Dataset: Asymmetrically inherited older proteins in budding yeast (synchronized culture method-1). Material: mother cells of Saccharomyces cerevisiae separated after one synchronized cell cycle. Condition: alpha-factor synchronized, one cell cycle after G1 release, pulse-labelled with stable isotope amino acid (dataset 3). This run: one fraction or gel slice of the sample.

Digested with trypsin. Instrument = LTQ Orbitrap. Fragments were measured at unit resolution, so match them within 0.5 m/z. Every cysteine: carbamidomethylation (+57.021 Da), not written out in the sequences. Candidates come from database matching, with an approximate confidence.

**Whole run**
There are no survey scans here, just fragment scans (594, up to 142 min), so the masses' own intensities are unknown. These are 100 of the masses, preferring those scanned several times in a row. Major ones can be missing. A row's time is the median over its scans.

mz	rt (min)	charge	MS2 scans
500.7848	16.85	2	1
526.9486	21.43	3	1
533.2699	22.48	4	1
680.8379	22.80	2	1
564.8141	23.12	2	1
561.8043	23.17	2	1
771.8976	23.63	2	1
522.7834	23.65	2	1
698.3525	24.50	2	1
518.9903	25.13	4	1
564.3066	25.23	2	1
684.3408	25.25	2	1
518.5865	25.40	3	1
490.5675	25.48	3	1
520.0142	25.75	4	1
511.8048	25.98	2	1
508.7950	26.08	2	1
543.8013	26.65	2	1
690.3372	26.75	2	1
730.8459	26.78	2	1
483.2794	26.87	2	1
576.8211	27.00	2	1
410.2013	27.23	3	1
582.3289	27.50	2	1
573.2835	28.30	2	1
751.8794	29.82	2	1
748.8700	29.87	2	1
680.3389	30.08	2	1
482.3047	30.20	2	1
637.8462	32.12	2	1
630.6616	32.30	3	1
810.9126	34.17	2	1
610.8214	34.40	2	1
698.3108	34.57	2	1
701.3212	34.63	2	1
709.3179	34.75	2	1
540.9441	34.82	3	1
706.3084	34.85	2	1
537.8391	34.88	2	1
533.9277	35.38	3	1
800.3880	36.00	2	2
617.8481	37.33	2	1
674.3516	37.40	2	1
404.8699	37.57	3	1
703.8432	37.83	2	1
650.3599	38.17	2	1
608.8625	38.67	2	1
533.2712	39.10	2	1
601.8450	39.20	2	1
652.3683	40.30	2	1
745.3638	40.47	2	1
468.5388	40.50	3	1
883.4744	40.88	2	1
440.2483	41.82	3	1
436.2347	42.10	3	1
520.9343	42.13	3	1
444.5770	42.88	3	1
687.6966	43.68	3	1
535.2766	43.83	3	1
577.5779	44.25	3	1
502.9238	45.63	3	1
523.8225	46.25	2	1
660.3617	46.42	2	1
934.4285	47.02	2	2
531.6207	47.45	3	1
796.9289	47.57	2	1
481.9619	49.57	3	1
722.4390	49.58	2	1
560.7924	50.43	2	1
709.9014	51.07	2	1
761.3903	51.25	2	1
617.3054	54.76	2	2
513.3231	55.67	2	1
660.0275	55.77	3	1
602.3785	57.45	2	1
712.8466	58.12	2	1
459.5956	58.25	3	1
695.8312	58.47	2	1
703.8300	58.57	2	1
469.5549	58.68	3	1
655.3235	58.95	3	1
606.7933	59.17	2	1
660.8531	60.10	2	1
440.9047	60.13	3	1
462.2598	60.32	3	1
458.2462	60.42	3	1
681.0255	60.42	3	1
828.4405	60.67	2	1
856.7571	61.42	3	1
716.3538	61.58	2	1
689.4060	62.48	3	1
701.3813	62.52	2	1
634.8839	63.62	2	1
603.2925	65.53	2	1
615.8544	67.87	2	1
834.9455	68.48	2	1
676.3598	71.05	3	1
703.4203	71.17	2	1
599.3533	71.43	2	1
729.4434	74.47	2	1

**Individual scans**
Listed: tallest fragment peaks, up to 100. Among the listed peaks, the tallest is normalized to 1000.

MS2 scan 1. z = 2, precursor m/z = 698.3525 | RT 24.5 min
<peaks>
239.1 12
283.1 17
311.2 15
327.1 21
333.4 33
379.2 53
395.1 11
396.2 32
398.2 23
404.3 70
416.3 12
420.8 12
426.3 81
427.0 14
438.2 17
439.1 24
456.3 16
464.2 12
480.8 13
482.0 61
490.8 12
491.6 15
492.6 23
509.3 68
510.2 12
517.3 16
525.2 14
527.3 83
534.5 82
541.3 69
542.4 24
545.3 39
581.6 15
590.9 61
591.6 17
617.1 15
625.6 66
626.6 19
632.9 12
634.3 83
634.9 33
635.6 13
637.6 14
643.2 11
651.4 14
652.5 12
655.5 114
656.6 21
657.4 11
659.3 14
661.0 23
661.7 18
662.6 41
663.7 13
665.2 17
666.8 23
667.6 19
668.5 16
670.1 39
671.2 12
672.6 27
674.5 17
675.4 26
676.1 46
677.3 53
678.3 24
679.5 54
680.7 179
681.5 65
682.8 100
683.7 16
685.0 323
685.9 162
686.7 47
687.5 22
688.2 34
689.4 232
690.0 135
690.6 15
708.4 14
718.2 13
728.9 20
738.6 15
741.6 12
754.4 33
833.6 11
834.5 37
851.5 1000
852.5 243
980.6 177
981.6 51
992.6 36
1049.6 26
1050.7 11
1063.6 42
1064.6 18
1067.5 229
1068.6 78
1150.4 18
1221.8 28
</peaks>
Assignment: GASLSEPVNHASAR
Conf.: 0.99
Identified fragments: 851.5 [y8] | 852.5 [y8 13C] | 689.4 [p-H2O^2] | 1067.5 [y10] | 980.6 [y9] | 655.5 [y6] | 527.3 [b6-H2O] | 634.3 [y12^2] | 534.5 [y10^2] | 426.3 [y8^2] | 1068.6 [y10 13C] | 404.3 [y4] | 541.3 [y5] | 590.9 [y11^2] | 981.6 [y9 13C] | 1063.6 [b11] | 670.1 [y13^2] | 545.3 [b6] | 834.5 [y8-NH3] | 992.6 [b10] | 333.4 [y3] | 754.4 [y7] | 1049.6 [y10-H2O] | 542.4 [y5 13C] | 398.2 [b5-H2O] | 656.6 [y6 13C] | 1064.6 [b11 13C] | 1050.7 [y10-H2O 13C]

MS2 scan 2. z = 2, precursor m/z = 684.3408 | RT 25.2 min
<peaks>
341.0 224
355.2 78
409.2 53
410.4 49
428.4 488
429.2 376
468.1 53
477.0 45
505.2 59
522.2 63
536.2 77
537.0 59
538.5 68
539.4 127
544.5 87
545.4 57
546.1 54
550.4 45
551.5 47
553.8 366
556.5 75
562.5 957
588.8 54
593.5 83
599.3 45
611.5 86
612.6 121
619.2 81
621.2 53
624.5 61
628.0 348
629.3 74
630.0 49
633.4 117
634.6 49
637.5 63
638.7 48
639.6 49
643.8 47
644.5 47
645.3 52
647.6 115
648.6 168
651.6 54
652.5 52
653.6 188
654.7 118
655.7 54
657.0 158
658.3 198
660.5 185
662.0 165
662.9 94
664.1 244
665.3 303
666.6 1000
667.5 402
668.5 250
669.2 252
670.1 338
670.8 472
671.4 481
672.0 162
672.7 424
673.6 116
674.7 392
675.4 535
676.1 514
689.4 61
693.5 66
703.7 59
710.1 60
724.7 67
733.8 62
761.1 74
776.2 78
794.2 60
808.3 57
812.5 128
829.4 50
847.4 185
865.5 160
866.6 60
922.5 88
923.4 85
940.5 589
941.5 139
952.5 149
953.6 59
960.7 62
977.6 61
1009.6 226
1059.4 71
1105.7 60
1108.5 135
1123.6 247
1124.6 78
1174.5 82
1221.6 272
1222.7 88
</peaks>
Assignment: IMNGSGDHQPALK
Conf.: 0.99
Identified fragments: 562.5 [y11^2] | 940.5 [b9] | 675.4 [p-H2O^2] | 428.4 [y4] | 628.0 [y12^2] | 1221.6 [b12] | 1123.6 [y11] | 1009.6 [y10] | 658.3 [b7-NH3] | 865.5 [y8] | 952.5 [y9] | 941.5 [b9 13C] | 1108.5 [b11] | 812.5 [b8] | 539.4 [y5-NH3] | 922.5 [b9-H2O] | 1222.7 [b12 13C] | 611.5 [b12^2] | 1124.6 [y11 13C] | 556.5 [y5] | 693.5 [y6] | 866.6 [y8 13C] | 1105.7 [y11-H2O] | 953.6 [y9 13C]

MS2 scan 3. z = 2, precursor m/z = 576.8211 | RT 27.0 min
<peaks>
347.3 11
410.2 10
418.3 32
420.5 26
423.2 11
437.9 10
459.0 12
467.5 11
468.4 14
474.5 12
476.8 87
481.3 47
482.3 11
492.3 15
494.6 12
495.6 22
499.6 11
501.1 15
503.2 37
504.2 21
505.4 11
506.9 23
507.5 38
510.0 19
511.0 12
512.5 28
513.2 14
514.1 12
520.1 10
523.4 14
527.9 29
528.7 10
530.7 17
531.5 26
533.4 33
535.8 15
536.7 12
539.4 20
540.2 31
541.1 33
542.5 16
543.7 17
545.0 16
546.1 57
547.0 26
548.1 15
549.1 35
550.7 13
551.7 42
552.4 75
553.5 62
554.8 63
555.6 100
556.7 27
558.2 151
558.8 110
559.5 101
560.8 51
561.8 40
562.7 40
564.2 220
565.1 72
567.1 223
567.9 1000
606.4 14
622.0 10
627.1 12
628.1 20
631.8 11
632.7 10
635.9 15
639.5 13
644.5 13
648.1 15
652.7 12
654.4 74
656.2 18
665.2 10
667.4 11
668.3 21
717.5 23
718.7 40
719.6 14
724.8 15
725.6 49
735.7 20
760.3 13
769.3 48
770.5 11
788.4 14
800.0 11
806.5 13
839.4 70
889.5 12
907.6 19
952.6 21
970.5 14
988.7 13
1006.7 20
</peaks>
Assignment: EALNAVHATVK
Conf.: 0.99
Identified fragments: 567.9 [p-H2O^2] | 555.6 [y5] | 476.8 [y9^2] | 654.4 [y6] | 839.4 [y8] | 725.6 [y7] | 481.3 [b5-H2O] | 418.3 [y4] | 556.7 [y5 13C] | 717.5 [b7-H2O] | 952.6 [y9]

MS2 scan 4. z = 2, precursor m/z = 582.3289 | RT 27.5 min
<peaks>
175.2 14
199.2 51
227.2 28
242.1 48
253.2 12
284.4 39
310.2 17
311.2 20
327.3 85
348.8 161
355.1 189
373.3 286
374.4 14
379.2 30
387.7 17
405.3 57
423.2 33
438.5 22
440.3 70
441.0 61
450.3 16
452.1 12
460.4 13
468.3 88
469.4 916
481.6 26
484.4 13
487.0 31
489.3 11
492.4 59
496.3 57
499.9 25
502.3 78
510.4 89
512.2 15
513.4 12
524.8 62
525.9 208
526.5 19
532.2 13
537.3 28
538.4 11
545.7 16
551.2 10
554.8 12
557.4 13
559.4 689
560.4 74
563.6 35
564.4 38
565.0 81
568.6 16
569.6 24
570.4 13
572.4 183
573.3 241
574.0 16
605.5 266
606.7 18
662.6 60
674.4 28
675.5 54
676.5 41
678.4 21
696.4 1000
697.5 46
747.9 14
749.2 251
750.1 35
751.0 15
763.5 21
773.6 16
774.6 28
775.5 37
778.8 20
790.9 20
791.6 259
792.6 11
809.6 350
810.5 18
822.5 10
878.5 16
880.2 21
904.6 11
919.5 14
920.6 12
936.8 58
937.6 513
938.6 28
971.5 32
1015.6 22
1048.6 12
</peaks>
Assignment: IIGAIHGEPTR
Conf.: 0.99
Identified fragments: 696.4 [y6] | 469.4 [y9^2] | 559.4 [y5] | 937.6 [y9] | 809.6 [y7] | 373.3 [y3] | 605.5 [b6] | 791.6 [b8] | 573.3 [p-H2O^2] | 525.9 [y10^2] | 355.1 [b4 or y3-H2O] | 348.8 [y6^2] | 468.3 [b5] | 327.3 [a4] | 502.3 [y4] | 560.4 [y5 13C] | 441.0 [y8^2] | 662.6 [b7] | 405.3 [y7^2] | 199.2 [a2] | 697.5 [y6 13C] | 284.4 [b3] | 938.6 [y9 13C] | 227.2 [b2] | 678.4 [y6-H2O] | 763.5 [a8] | 606.7 [b6 13C] | 810.5 [y7 13C] | 374.4 [y3 13C] | 792.6 [b8 13C]

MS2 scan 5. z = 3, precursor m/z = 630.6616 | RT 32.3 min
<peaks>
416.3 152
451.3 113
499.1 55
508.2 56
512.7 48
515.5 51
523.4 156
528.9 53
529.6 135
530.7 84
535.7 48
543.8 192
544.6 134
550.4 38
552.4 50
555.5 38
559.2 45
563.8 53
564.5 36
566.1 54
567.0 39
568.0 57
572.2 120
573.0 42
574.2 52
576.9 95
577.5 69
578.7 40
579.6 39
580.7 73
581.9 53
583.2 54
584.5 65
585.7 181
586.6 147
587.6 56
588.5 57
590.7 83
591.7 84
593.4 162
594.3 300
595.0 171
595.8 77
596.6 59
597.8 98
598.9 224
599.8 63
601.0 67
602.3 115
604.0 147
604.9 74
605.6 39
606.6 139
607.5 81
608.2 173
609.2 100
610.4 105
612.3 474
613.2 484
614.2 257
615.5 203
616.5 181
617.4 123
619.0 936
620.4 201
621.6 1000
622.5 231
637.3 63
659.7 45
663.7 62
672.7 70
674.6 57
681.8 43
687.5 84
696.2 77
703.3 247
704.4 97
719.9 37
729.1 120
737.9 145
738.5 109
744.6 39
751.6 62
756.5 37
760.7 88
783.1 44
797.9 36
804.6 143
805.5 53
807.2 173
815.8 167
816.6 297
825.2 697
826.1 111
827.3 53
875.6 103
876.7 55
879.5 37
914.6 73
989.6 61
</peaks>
Assignment: LKEETHYNATSSIIQR
Conf.: 0.99
Identified fragments: 825.2 [y14^2] | 594.3 [b10^2] | 703.3 [y6] | 543.8 [b9^2] | 416.3 [y3] | 737.9 [b13^2] | 804.6 [y7] | 451.3 [b7^2] | 875.6 [y8] | 704.4 [y6 13C] | 576.9 [y10^2] | 760.7 [y13^2] | 989.6 [y9] | 876.7 [y8 13C] | 805.5 [y7 13C]

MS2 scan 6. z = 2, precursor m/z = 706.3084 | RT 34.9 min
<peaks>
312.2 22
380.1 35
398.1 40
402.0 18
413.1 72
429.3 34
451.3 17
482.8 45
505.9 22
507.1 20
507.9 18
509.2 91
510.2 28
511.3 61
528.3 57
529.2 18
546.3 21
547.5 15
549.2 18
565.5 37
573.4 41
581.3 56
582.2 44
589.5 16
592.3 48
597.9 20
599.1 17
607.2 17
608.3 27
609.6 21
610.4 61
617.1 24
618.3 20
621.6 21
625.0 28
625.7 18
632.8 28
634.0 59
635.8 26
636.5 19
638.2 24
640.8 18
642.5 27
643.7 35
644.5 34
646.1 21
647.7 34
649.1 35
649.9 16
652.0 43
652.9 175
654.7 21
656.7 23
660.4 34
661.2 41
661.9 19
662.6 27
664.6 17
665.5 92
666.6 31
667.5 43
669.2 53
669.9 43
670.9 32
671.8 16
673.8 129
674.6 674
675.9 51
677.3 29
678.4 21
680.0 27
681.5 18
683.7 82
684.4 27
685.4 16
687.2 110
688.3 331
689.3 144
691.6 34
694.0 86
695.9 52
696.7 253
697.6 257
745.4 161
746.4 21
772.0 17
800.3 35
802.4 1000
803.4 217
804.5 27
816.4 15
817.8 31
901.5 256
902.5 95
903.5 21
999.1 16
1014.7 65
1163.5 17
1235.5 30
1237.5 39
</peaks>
Assignment: YSM[+15.9949]LVGGCDTHR
Conf.: 0.99
Identified fragments: 802.4 [y7] | 688.3 [y5] | 697.6 [p-H2O^2] | 901.5 [y8] | 803.4 [y7 13C] | 745.4 [y6] | 689.3 [y5 13C] | 902.5 [y8 13C] | 610.4 [b5] | 528.3 [y4] | 592.3 [b5-H2O] | 667.5 [b6] | 1237.5 [b11] | 380.1 [b3-H2O] | 312.2 [y2] | 746.4 [y6 13C] | 529.2 [y4 13C]

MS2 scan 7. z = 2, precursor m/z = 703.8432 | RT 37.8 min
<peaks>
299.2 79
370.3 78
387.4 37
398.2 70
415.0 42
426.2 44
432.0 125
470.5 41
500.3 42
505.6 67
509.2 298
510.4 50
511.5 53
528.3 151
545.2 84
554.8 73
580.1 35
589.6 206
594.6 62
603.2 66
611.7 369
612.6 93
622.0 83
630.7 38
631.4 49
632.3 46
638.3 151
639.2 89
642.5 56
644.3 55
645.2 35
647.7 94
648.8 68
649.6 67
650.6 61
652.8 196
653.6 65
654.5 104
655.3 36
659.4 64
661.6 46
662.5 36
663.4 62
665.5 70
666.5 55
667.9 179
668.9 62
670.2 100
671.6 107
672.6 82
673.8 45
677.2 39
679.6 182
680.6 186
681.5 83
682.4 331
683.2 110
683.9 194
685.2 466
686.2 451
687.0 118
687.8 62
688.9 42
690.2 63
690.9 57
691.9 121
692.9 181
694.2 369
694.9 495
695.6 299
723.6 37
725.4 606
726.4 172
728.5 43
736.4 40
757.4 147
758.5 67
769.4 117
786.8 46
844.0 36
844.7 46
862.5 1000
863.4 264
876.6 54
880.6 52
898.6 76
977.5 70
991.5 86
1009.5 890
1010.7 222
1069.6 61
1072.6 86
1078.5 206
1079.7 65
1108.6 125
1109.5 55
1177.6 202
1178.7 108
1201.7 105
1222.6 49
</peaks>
Assignment: LANVFHSEGNYR
Conf.: 0.99
Identified fragments: 862.5 [y7] | 1009.5 [y8] | 725.4 [y6] | 694.9 [p-H2O^2] | 611.7 [y10^2] | 682.4 [b6] | 509.2 [y4] | 863.4 [y7 13C] | 1010.7 [y8 13C] | 726.4 [y6 13C] | 638.3 [y5] | 528.3 [b5-NH3] | 432.0 [y7^2] | 1108.6 [y9] | 769.4 [b7] | 683.2 [b6 13C] | 991.5 [y8-H2O] | 299.2 [b3] | 370.3 [a4] | 898.6 [b8] | 554.8 [y9^2] | 398.2 [b4] | 1069.6 [b10] | 1109.5 [y9 13C] | 510.4 [y4 13C] | 1222.6 [y10]

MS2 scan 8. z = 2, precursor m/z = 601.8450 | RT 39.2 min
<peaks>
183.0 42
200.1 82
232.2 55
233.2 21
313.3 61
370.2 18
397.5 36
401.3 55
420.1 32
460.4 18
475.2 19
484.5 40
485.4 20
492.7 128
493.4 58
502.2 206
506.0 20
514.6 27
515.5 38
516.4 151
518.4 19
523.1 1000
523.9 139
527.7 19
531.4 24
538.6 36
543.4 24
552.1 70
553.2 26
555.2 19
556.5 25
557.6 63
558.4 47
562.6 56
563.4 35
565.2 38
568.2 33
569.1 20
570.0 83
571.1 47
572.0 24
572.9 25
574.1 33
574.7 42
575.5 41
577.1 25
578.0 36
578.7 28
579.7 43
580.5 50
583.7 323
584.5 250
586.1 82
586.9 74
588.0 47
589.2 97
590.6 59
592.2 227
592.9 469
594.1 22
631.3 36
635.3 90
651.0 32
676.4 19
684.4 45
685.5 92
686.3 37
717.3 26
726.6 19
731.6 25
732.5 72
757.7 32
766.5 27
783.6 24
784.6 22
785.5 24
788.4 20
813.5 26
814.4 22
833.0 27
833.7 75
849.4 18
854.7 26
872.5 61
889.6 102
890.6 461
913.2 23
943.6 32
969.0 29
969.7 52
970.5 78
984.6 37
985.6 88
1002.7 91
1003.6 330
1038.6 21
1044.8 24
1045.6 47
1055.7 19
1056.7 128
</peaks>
Assignment: AQIGTTDLHIK[+6.0201]
Conf.: 0.99
Identified fragments: 592.9 [p-H2O^2] | 890.6 [y8] | 1003.6 [y9] | 502.2 [y9^2] | 516.4 [y4] | 985.6 [y9-H2O] | 200.1 [b2] | 833.7 [y7] | 732.5 [y6] | 872.5 [y8-H2O] | 313.3 [b3]

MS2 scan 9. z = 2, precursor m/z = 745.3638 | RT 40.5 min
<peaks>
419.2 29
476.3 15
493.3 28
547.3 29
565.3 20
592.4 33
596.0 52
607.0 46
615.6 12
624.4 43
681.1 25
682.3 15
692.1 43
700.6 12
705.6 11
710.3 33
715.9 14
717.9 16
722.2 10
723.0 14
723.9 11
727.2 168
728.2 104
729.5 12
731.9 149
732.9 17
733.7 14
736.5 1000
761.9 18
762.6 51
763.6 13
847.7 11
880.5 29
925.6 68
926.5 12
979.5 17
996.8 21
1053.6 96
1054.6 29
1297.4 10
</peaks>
Assignment: EIGHGAYGIVCSAR
Conf.: 0.99
Identified fragments: 736.5 [p-H2O^2] | 1053.6 [y10] | 925.6 [y8] | 596.0 [y11^2] | 762.6 [y7] | 624.4 [y12^2] | 710.3 [b7-H2O] | 592.4 [y5] | 1054.6 [y10 13C] | 419.2 [b4-H2O] | 880.5 [b9-H2O] | 547.3 [b6-H2O] | 493.3 [y4] | 681.1 [y13^2] | 763.6 [y7 13C] | 926.5 [y8 13C]

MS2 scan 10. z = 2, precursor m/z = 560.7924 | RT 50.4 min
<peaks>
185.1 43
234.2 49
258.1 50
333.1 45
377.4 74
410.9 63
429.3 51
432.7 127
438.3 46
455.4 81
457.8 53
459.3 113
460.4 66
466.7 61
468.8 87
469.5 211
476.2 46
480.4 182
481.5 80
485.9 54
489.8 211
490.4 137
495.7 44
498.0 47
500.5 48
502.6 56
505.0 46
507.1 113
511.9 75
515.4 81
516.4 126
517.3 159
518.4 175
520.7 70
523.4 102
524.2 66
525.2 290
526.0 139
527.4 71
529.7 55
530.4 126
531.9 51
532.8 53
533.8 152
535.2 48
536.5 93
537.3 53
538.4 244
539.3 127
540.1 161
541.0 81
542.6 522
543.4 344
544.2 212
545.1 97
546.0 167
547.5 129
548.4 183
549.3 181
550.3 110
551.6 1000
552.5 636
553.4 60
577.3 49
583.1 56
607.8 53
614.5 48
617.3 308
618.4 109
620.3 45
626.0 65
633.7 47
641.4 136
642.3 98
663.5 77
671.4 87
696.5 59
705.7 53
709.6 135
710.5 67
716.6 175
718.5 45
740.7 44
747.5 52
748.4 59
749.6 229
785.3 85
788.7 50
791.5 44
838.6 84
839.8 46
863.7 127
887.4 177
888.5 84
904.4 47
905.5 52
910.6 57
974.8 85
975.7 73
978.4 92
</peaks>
Assignment: AADFVHFVSK
Conf.: 0.99
Identified fragments: 551.6 [p-H2O^2] | 617.3 [y5] | 489.8 [y8^2] | 480.4 [y4] | 887.4 [b8] | 716.6 [y6] | 641.4 [b6] | 863.7 [y7] | 618.4 [y5 13C] | 978.4 [y8] | 888.5 [b8 13C] | 481.5 [y4 13C] | 258.1 [b3] | 234.2 [y2] | 333.1 [y3]

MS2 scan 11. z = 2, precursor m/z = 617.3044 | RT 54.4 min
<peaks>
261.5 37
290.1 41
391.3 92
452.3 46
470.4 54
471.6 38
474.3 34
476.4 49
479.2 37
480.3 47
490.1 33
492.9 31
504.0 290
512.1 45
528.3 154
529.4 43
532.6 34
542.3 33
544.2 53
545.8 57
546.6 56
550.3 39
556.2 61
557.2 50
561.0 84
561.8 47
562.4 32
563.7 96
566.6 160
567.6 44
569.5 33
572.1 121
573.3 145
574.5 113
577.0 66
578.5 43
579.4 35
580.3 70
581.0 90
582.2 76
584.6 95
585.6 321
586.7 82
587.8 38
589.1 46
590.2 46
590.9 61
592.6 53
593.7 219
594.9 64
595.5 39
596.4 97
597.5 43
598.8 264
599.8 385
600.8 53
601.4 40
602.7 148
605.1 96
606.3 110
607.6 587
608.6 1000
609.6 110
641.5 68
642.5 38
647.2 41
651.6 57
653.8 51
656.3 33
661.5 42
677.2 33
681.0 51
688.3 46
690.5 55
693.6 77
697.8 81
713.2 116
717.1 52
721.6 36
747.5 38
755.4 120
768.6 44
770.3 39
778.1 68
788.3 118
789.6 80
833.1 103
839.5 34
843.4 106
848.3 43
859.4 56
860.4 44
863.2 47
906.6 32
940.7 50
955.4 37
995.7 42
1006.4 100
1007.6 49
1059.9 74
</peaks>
Assignment: INFAM[+15.9949]IHTDR
Conf.: 0.99
Identified fragments: 608.6 [p-H2O^2] | 504.0 [y8^2] | 528.3 [y4] | 788.3 [y6] | 843.4 [b7] | 1006.4 [y8] | 391.3 [y3] | 561.0 [y9^2] | 859.4 [y7] | 688.3 [b6-H2O] | 529.4 [y4 13C] | 290.1 [y2] | 770.3 [y6-H2O]

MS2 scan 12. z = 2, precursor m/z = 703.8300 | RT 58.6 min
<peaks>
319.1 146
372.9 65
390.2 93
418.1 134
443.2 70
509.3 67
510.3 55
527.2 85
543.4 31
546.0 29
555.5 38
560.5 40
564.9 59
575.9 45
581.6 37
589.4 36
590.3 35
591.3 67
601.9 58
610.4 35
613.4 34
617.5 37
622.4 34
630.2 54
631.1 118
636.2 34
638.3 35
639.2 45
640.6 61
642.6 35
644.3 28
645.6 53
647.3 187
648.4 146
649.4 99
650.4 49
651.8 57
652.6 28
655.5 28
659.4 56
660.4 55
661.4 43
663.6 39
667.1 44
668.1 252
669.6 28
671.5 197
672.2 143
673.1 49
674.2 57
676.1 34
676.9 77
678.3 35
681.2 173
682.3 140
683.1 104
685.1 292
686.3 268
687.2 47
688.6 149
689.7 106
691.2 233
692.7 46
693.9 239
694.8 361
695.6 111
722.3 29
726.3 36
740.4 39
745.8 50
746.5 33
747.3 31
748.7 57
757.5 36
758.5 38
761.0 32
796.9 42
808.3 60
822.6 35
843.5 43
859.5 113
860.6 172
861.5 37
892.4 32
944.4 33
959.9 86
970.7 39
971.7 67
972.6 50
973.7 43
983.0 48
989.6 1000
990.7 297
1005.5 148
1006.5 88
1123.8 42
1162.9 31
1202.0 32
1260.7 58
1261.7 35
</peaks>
Assignment: M[+15.9949]GNVPFANEFHK
Conf.: 0.99
Identified fragments: 989.6 [y8] | 694.8 [p-H2O^2] | 990.7 [y8 13C] | 319.1 [b3] | 418.1 [b4] | 390.2 [a4] | 1260.7 [b11] | 674.2 [y5] | 1261.7 [b11 13C] | 892.4 [y7] | 644.3 [b6-H2O]

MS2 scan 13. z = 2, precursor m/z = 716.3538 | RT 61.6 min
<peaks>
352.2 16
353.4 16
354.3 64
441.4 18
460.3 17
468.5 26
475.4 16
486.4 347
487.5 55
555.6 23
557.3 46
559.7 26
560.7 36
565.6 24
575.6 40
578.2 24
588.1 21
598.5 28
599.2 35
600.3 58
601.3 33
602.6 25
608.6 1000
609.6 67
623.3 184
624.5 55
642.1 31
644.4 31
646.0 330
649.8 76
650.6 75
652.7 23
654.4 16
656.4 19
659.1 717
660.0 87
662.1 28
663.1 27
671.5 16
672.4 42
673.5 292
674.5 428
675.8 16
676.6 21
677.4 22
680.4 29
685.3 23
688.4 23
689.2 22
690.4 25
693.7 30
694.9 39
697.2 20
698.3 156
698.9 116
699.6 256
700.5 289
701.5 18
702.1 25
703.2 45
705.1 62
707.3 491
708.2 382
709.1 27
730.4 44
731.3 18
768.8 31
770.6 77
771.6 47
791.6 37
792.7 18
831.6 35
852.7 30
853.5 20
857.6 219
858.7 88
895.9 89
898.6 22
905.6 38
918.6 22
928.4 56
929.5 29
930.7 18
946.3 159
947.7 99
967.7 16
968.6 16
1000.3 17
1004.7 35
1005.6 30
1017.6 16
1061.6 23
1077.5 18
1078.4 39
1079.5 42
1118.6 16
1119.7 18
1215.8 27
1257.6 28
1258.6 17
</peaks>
Assignment: DTPNFSFHPTIR
Conf.: 0.99
Identified fragments: 608.6 [y10^2] | 659.1 [y11^2] | 707.3 [p-H2O^2] | 486.4 [y4] | 857.6 [y7] | 623.3 [y5] | 946.3 [b8] | 858.7 [y7 13C] | 770.6 [y6] | 928.4 [b8-H2O] | 487.5 [y4 13C] | 624.5 [y5 13C] | 771.6 [y6 13C] | 557.3 [b5-H2O] | 644.4 [b6-H2O] | 1257.6 [b11] | 1215.8 [y10] | 1258.6 [b11 13C]

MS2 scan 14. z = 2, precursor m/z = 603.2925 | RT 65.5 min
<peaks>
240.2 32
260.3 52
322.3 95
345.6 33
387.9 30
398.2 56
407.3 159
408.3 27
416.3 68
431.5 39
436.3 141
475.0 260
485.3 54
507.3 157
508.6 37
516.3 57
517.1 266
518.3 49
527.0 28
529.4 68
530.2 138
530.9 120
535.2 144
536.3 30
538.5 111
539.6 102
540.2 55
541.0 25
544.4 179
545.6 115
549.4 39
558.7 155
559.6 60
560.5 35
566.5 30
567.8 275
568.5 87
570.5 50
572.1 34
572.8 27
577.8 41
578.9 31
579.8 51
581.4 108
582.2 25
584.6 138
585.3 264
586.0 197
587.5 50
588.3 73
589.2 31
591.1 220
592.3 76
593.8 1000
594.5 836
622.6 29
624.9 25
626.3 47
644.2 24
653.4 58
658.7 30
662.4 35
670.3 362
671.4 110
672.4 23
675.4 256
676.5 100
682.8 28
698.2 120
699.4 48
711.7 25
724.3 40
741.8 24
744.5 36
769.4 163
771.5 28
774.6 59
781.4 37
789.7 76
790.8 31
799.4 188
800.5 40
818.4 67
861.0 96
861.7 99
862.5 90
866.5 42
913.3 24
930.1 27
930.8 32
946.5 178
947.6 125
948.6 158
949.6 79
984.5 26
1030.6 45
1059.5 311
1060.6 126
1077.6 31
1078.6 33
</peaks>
Assignment: AGESWMHFIK
Conf.: 0.99
Identified fragments: 593.8 [p-H2O^2] | 1059.5 [b9] | 567.8 [y9^2] | 475.0 [y7^2] | 675.4 [y5] | 799.4 [b7] | 544.4 [y4] | 946.5 [b8] | 407.3 [y3] | 948.6 [y7] | 1060.6 [b9 13C] | 947.6 [b8 13C] | 676.5 [y5 13C] | 949.6 [y7 13C] | 260.3 [y2] | 800.5 [b7 13C] | 781.4 [b7-H2O] | 662.4 [b6] | 240.2 [b3-H2O] | 1077.6 [y8] | 408.3 [y3 13C] | 644.2 [b6-H2O]

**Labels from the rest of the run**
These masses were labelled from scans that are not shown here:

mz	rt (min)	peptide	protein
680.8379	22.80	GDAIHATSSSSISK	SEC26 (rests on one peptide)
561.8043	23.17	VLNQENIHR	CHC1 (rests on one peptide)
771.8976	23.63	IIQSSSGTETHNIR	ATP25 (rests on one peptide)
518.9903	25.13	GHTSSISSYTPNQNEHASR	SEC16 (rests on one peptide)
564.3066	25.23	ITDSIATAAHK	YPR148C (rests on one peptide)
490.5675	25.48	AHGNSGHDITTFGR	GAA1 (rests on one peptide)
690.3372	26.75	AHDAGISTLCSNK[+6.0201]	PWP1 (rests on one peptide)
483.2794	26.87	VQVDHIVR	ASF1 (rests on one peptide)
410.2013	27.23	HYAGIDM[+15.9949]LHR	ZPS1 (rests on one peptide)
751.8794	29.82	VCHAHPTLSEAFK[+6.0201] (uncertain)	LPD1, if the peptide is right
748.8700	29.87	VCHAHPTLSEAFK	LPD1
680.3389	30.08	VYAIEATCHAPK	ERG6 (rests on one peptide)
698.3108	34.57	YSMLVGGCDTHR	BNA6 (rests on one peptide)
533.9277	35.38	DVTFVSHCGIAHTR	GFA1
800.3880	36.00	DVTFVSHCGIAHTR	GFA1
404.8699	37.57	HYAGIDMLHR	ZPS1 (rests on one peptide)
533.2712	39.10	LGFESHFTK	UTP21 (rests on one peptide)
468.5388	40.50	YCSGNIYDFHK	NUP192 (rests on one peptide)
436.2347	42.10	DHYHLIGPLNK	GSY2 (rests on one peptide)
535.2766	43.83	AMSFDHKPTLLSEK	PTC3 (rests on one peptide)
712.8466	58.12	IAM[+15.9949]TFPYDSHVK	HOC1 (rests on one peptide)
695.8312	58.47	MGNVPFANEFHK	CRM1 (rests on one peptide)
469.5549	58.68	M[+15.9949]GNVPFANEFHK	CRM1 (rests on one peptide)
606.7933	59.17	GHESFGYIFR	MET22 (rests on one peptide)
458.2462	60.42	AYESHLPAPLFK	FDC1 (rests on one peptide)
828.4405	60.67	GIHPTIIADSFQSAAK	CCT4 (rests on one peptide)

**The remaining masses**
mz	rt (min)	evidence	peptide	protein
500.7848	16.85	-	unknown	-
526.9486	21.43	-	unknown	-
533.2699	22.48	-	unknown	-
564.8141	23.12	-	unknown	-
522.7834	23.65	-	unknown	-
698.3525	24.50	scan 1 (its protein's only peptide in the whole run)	GASLSEPVNHASAR	SEC24 (rests on one peptide)
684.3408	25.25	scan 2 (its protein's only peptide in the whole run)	IMNGSGDHQPALK	DIC1 (rests on one peptide)
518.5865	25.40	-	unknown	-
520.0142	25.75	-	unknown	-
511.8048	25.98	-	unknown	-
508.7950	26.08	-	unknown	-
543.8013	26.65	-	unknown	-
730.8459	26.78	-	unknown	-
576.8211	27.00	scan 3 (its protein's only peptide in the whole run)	EALNAVHATVK	GUT2 (rests on one peptide)
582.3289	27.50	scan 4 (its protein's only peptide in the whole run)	IIGAIHGEPTR	LAP2 (rests on one peptide)
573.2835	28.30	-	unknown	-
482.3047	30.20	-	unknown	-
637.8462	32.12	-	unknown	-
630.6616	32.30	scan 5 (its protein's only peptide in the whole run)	LKEETHYNATSSIIQR	LNP1 (rests on one peptide)
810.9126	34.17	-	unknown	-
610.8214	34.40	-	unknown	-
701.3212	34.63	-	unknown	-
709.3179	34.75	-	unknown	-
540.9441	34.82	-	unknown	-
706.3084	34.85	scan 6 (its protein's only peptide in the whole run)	YSM[+15.9949]LVGGCDTHR	BNA6 (rests on one peptide)
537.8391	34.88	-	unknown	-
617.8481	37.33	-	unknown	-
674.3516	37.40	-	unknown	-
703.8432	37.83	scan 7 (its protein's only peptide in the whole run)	LANVFHSEGNYR	NAN1 (rests on one peptide)
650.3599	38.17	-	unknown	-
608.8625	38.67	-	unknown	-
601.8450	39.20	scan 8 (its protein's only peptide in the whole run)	AQIGTTDLHIK[+6.0201]	LCB2 (rests on one peptide)
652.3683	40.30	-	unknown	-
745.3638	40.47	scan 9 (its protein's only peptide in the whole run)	EIGHGAYGIVCSAR	SLT2 (rests on one peptide)
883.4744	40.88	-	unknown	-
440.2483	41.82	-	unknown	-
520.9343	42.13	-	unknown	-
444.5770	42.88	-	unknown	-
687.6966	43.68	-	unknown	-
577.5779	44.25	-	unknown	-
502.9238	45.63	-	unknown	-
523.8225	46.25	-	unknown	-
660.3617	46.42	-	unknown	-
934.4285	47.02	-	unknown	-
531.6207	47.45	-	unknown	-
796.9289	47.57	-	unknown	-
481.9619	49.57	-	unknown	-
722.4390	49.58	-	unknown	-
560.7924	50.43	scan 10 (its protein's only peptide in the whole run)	AADFVHFVSK	FZO1 (rests on one peptide)
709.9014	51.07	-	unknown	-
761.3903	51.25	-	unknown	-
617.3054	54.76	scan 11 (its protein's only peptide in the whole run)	INFAM[+15.9949]IHTDR	PRS1 (rests on one peptide)
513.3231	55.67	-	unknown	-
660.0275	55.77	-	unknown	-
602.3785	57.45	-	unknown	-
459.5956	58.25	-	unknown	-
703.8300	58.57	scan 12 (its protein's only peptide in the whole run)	M[+15.9949]GNVPFANEFHK	CRM1 (rests on one peptide)
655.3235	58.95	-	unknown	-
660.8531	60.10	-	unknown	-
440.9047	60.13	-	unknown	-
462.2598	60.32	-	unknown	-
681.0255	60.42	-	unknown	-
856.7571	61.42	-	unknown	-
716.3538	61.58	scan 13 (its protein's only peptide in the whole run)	DTPNFSFHPTIR	TDA1 (rests on one peptide)
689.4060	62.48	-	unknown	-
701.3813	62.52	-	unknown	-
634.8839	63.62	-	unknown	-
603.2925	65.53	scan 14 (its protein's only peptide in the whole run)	AGESWMHFIK	ERG4 (rests on one peptide)
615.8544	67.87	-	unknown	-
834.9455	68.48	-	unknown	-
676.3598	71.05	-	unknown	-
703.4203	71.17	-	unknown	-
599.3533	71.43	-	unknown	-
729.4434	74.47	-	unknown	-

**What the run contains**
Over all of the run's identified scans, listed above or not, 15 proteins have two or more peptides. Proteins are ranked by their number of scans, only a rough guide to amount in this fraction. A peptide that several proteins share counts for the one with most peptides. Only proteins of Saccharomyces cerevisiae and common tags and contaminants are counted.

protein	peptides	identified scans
Enolase 2 (ENO2, P00925) (or a close relative)	2	49
Pyruvate kinase 1 (CDC19, P00549)	3	26
Small ribosomal subunit protein eS4B (RPS4B, P0CX36)	2	15
Elongation factor 2 (EFT1, P32324)	2	12
Alcohol dehydrogenase 1 (ADH1, P00330)	3	6
Phosphoglycerate kinase (PGK1, P00560)	3	6
Dihydrolipoyl dehydrogenase, mitochondrial (LPD1, P09624)	2	5
Phosphoribosylformylglycinamidine synthase (ADE6, P38972)	4	4
Glutamine--fructose-6-phosphate aminotransferase [isomerizing] (GFA1, P14742)	2	4
E3 ubiquitin-protein ligase RSP5 (RSP5, P39940)	3	3
rRNA biogenesis protein RRP5 (RRP5, Q05022)	2	3
Threonine--tRNA ligase, cytoplasmic (THS1, P04801)	2	3
Fatty acid synthase subunit beta (FAS1, P07149)	2	3
Large ribosomal subunit protein uL4A (RPL4A, P10664) (or a close relative)	2	2
Ubiquitin-activating enzyme E1 1 (UBA1, P22515)	2	2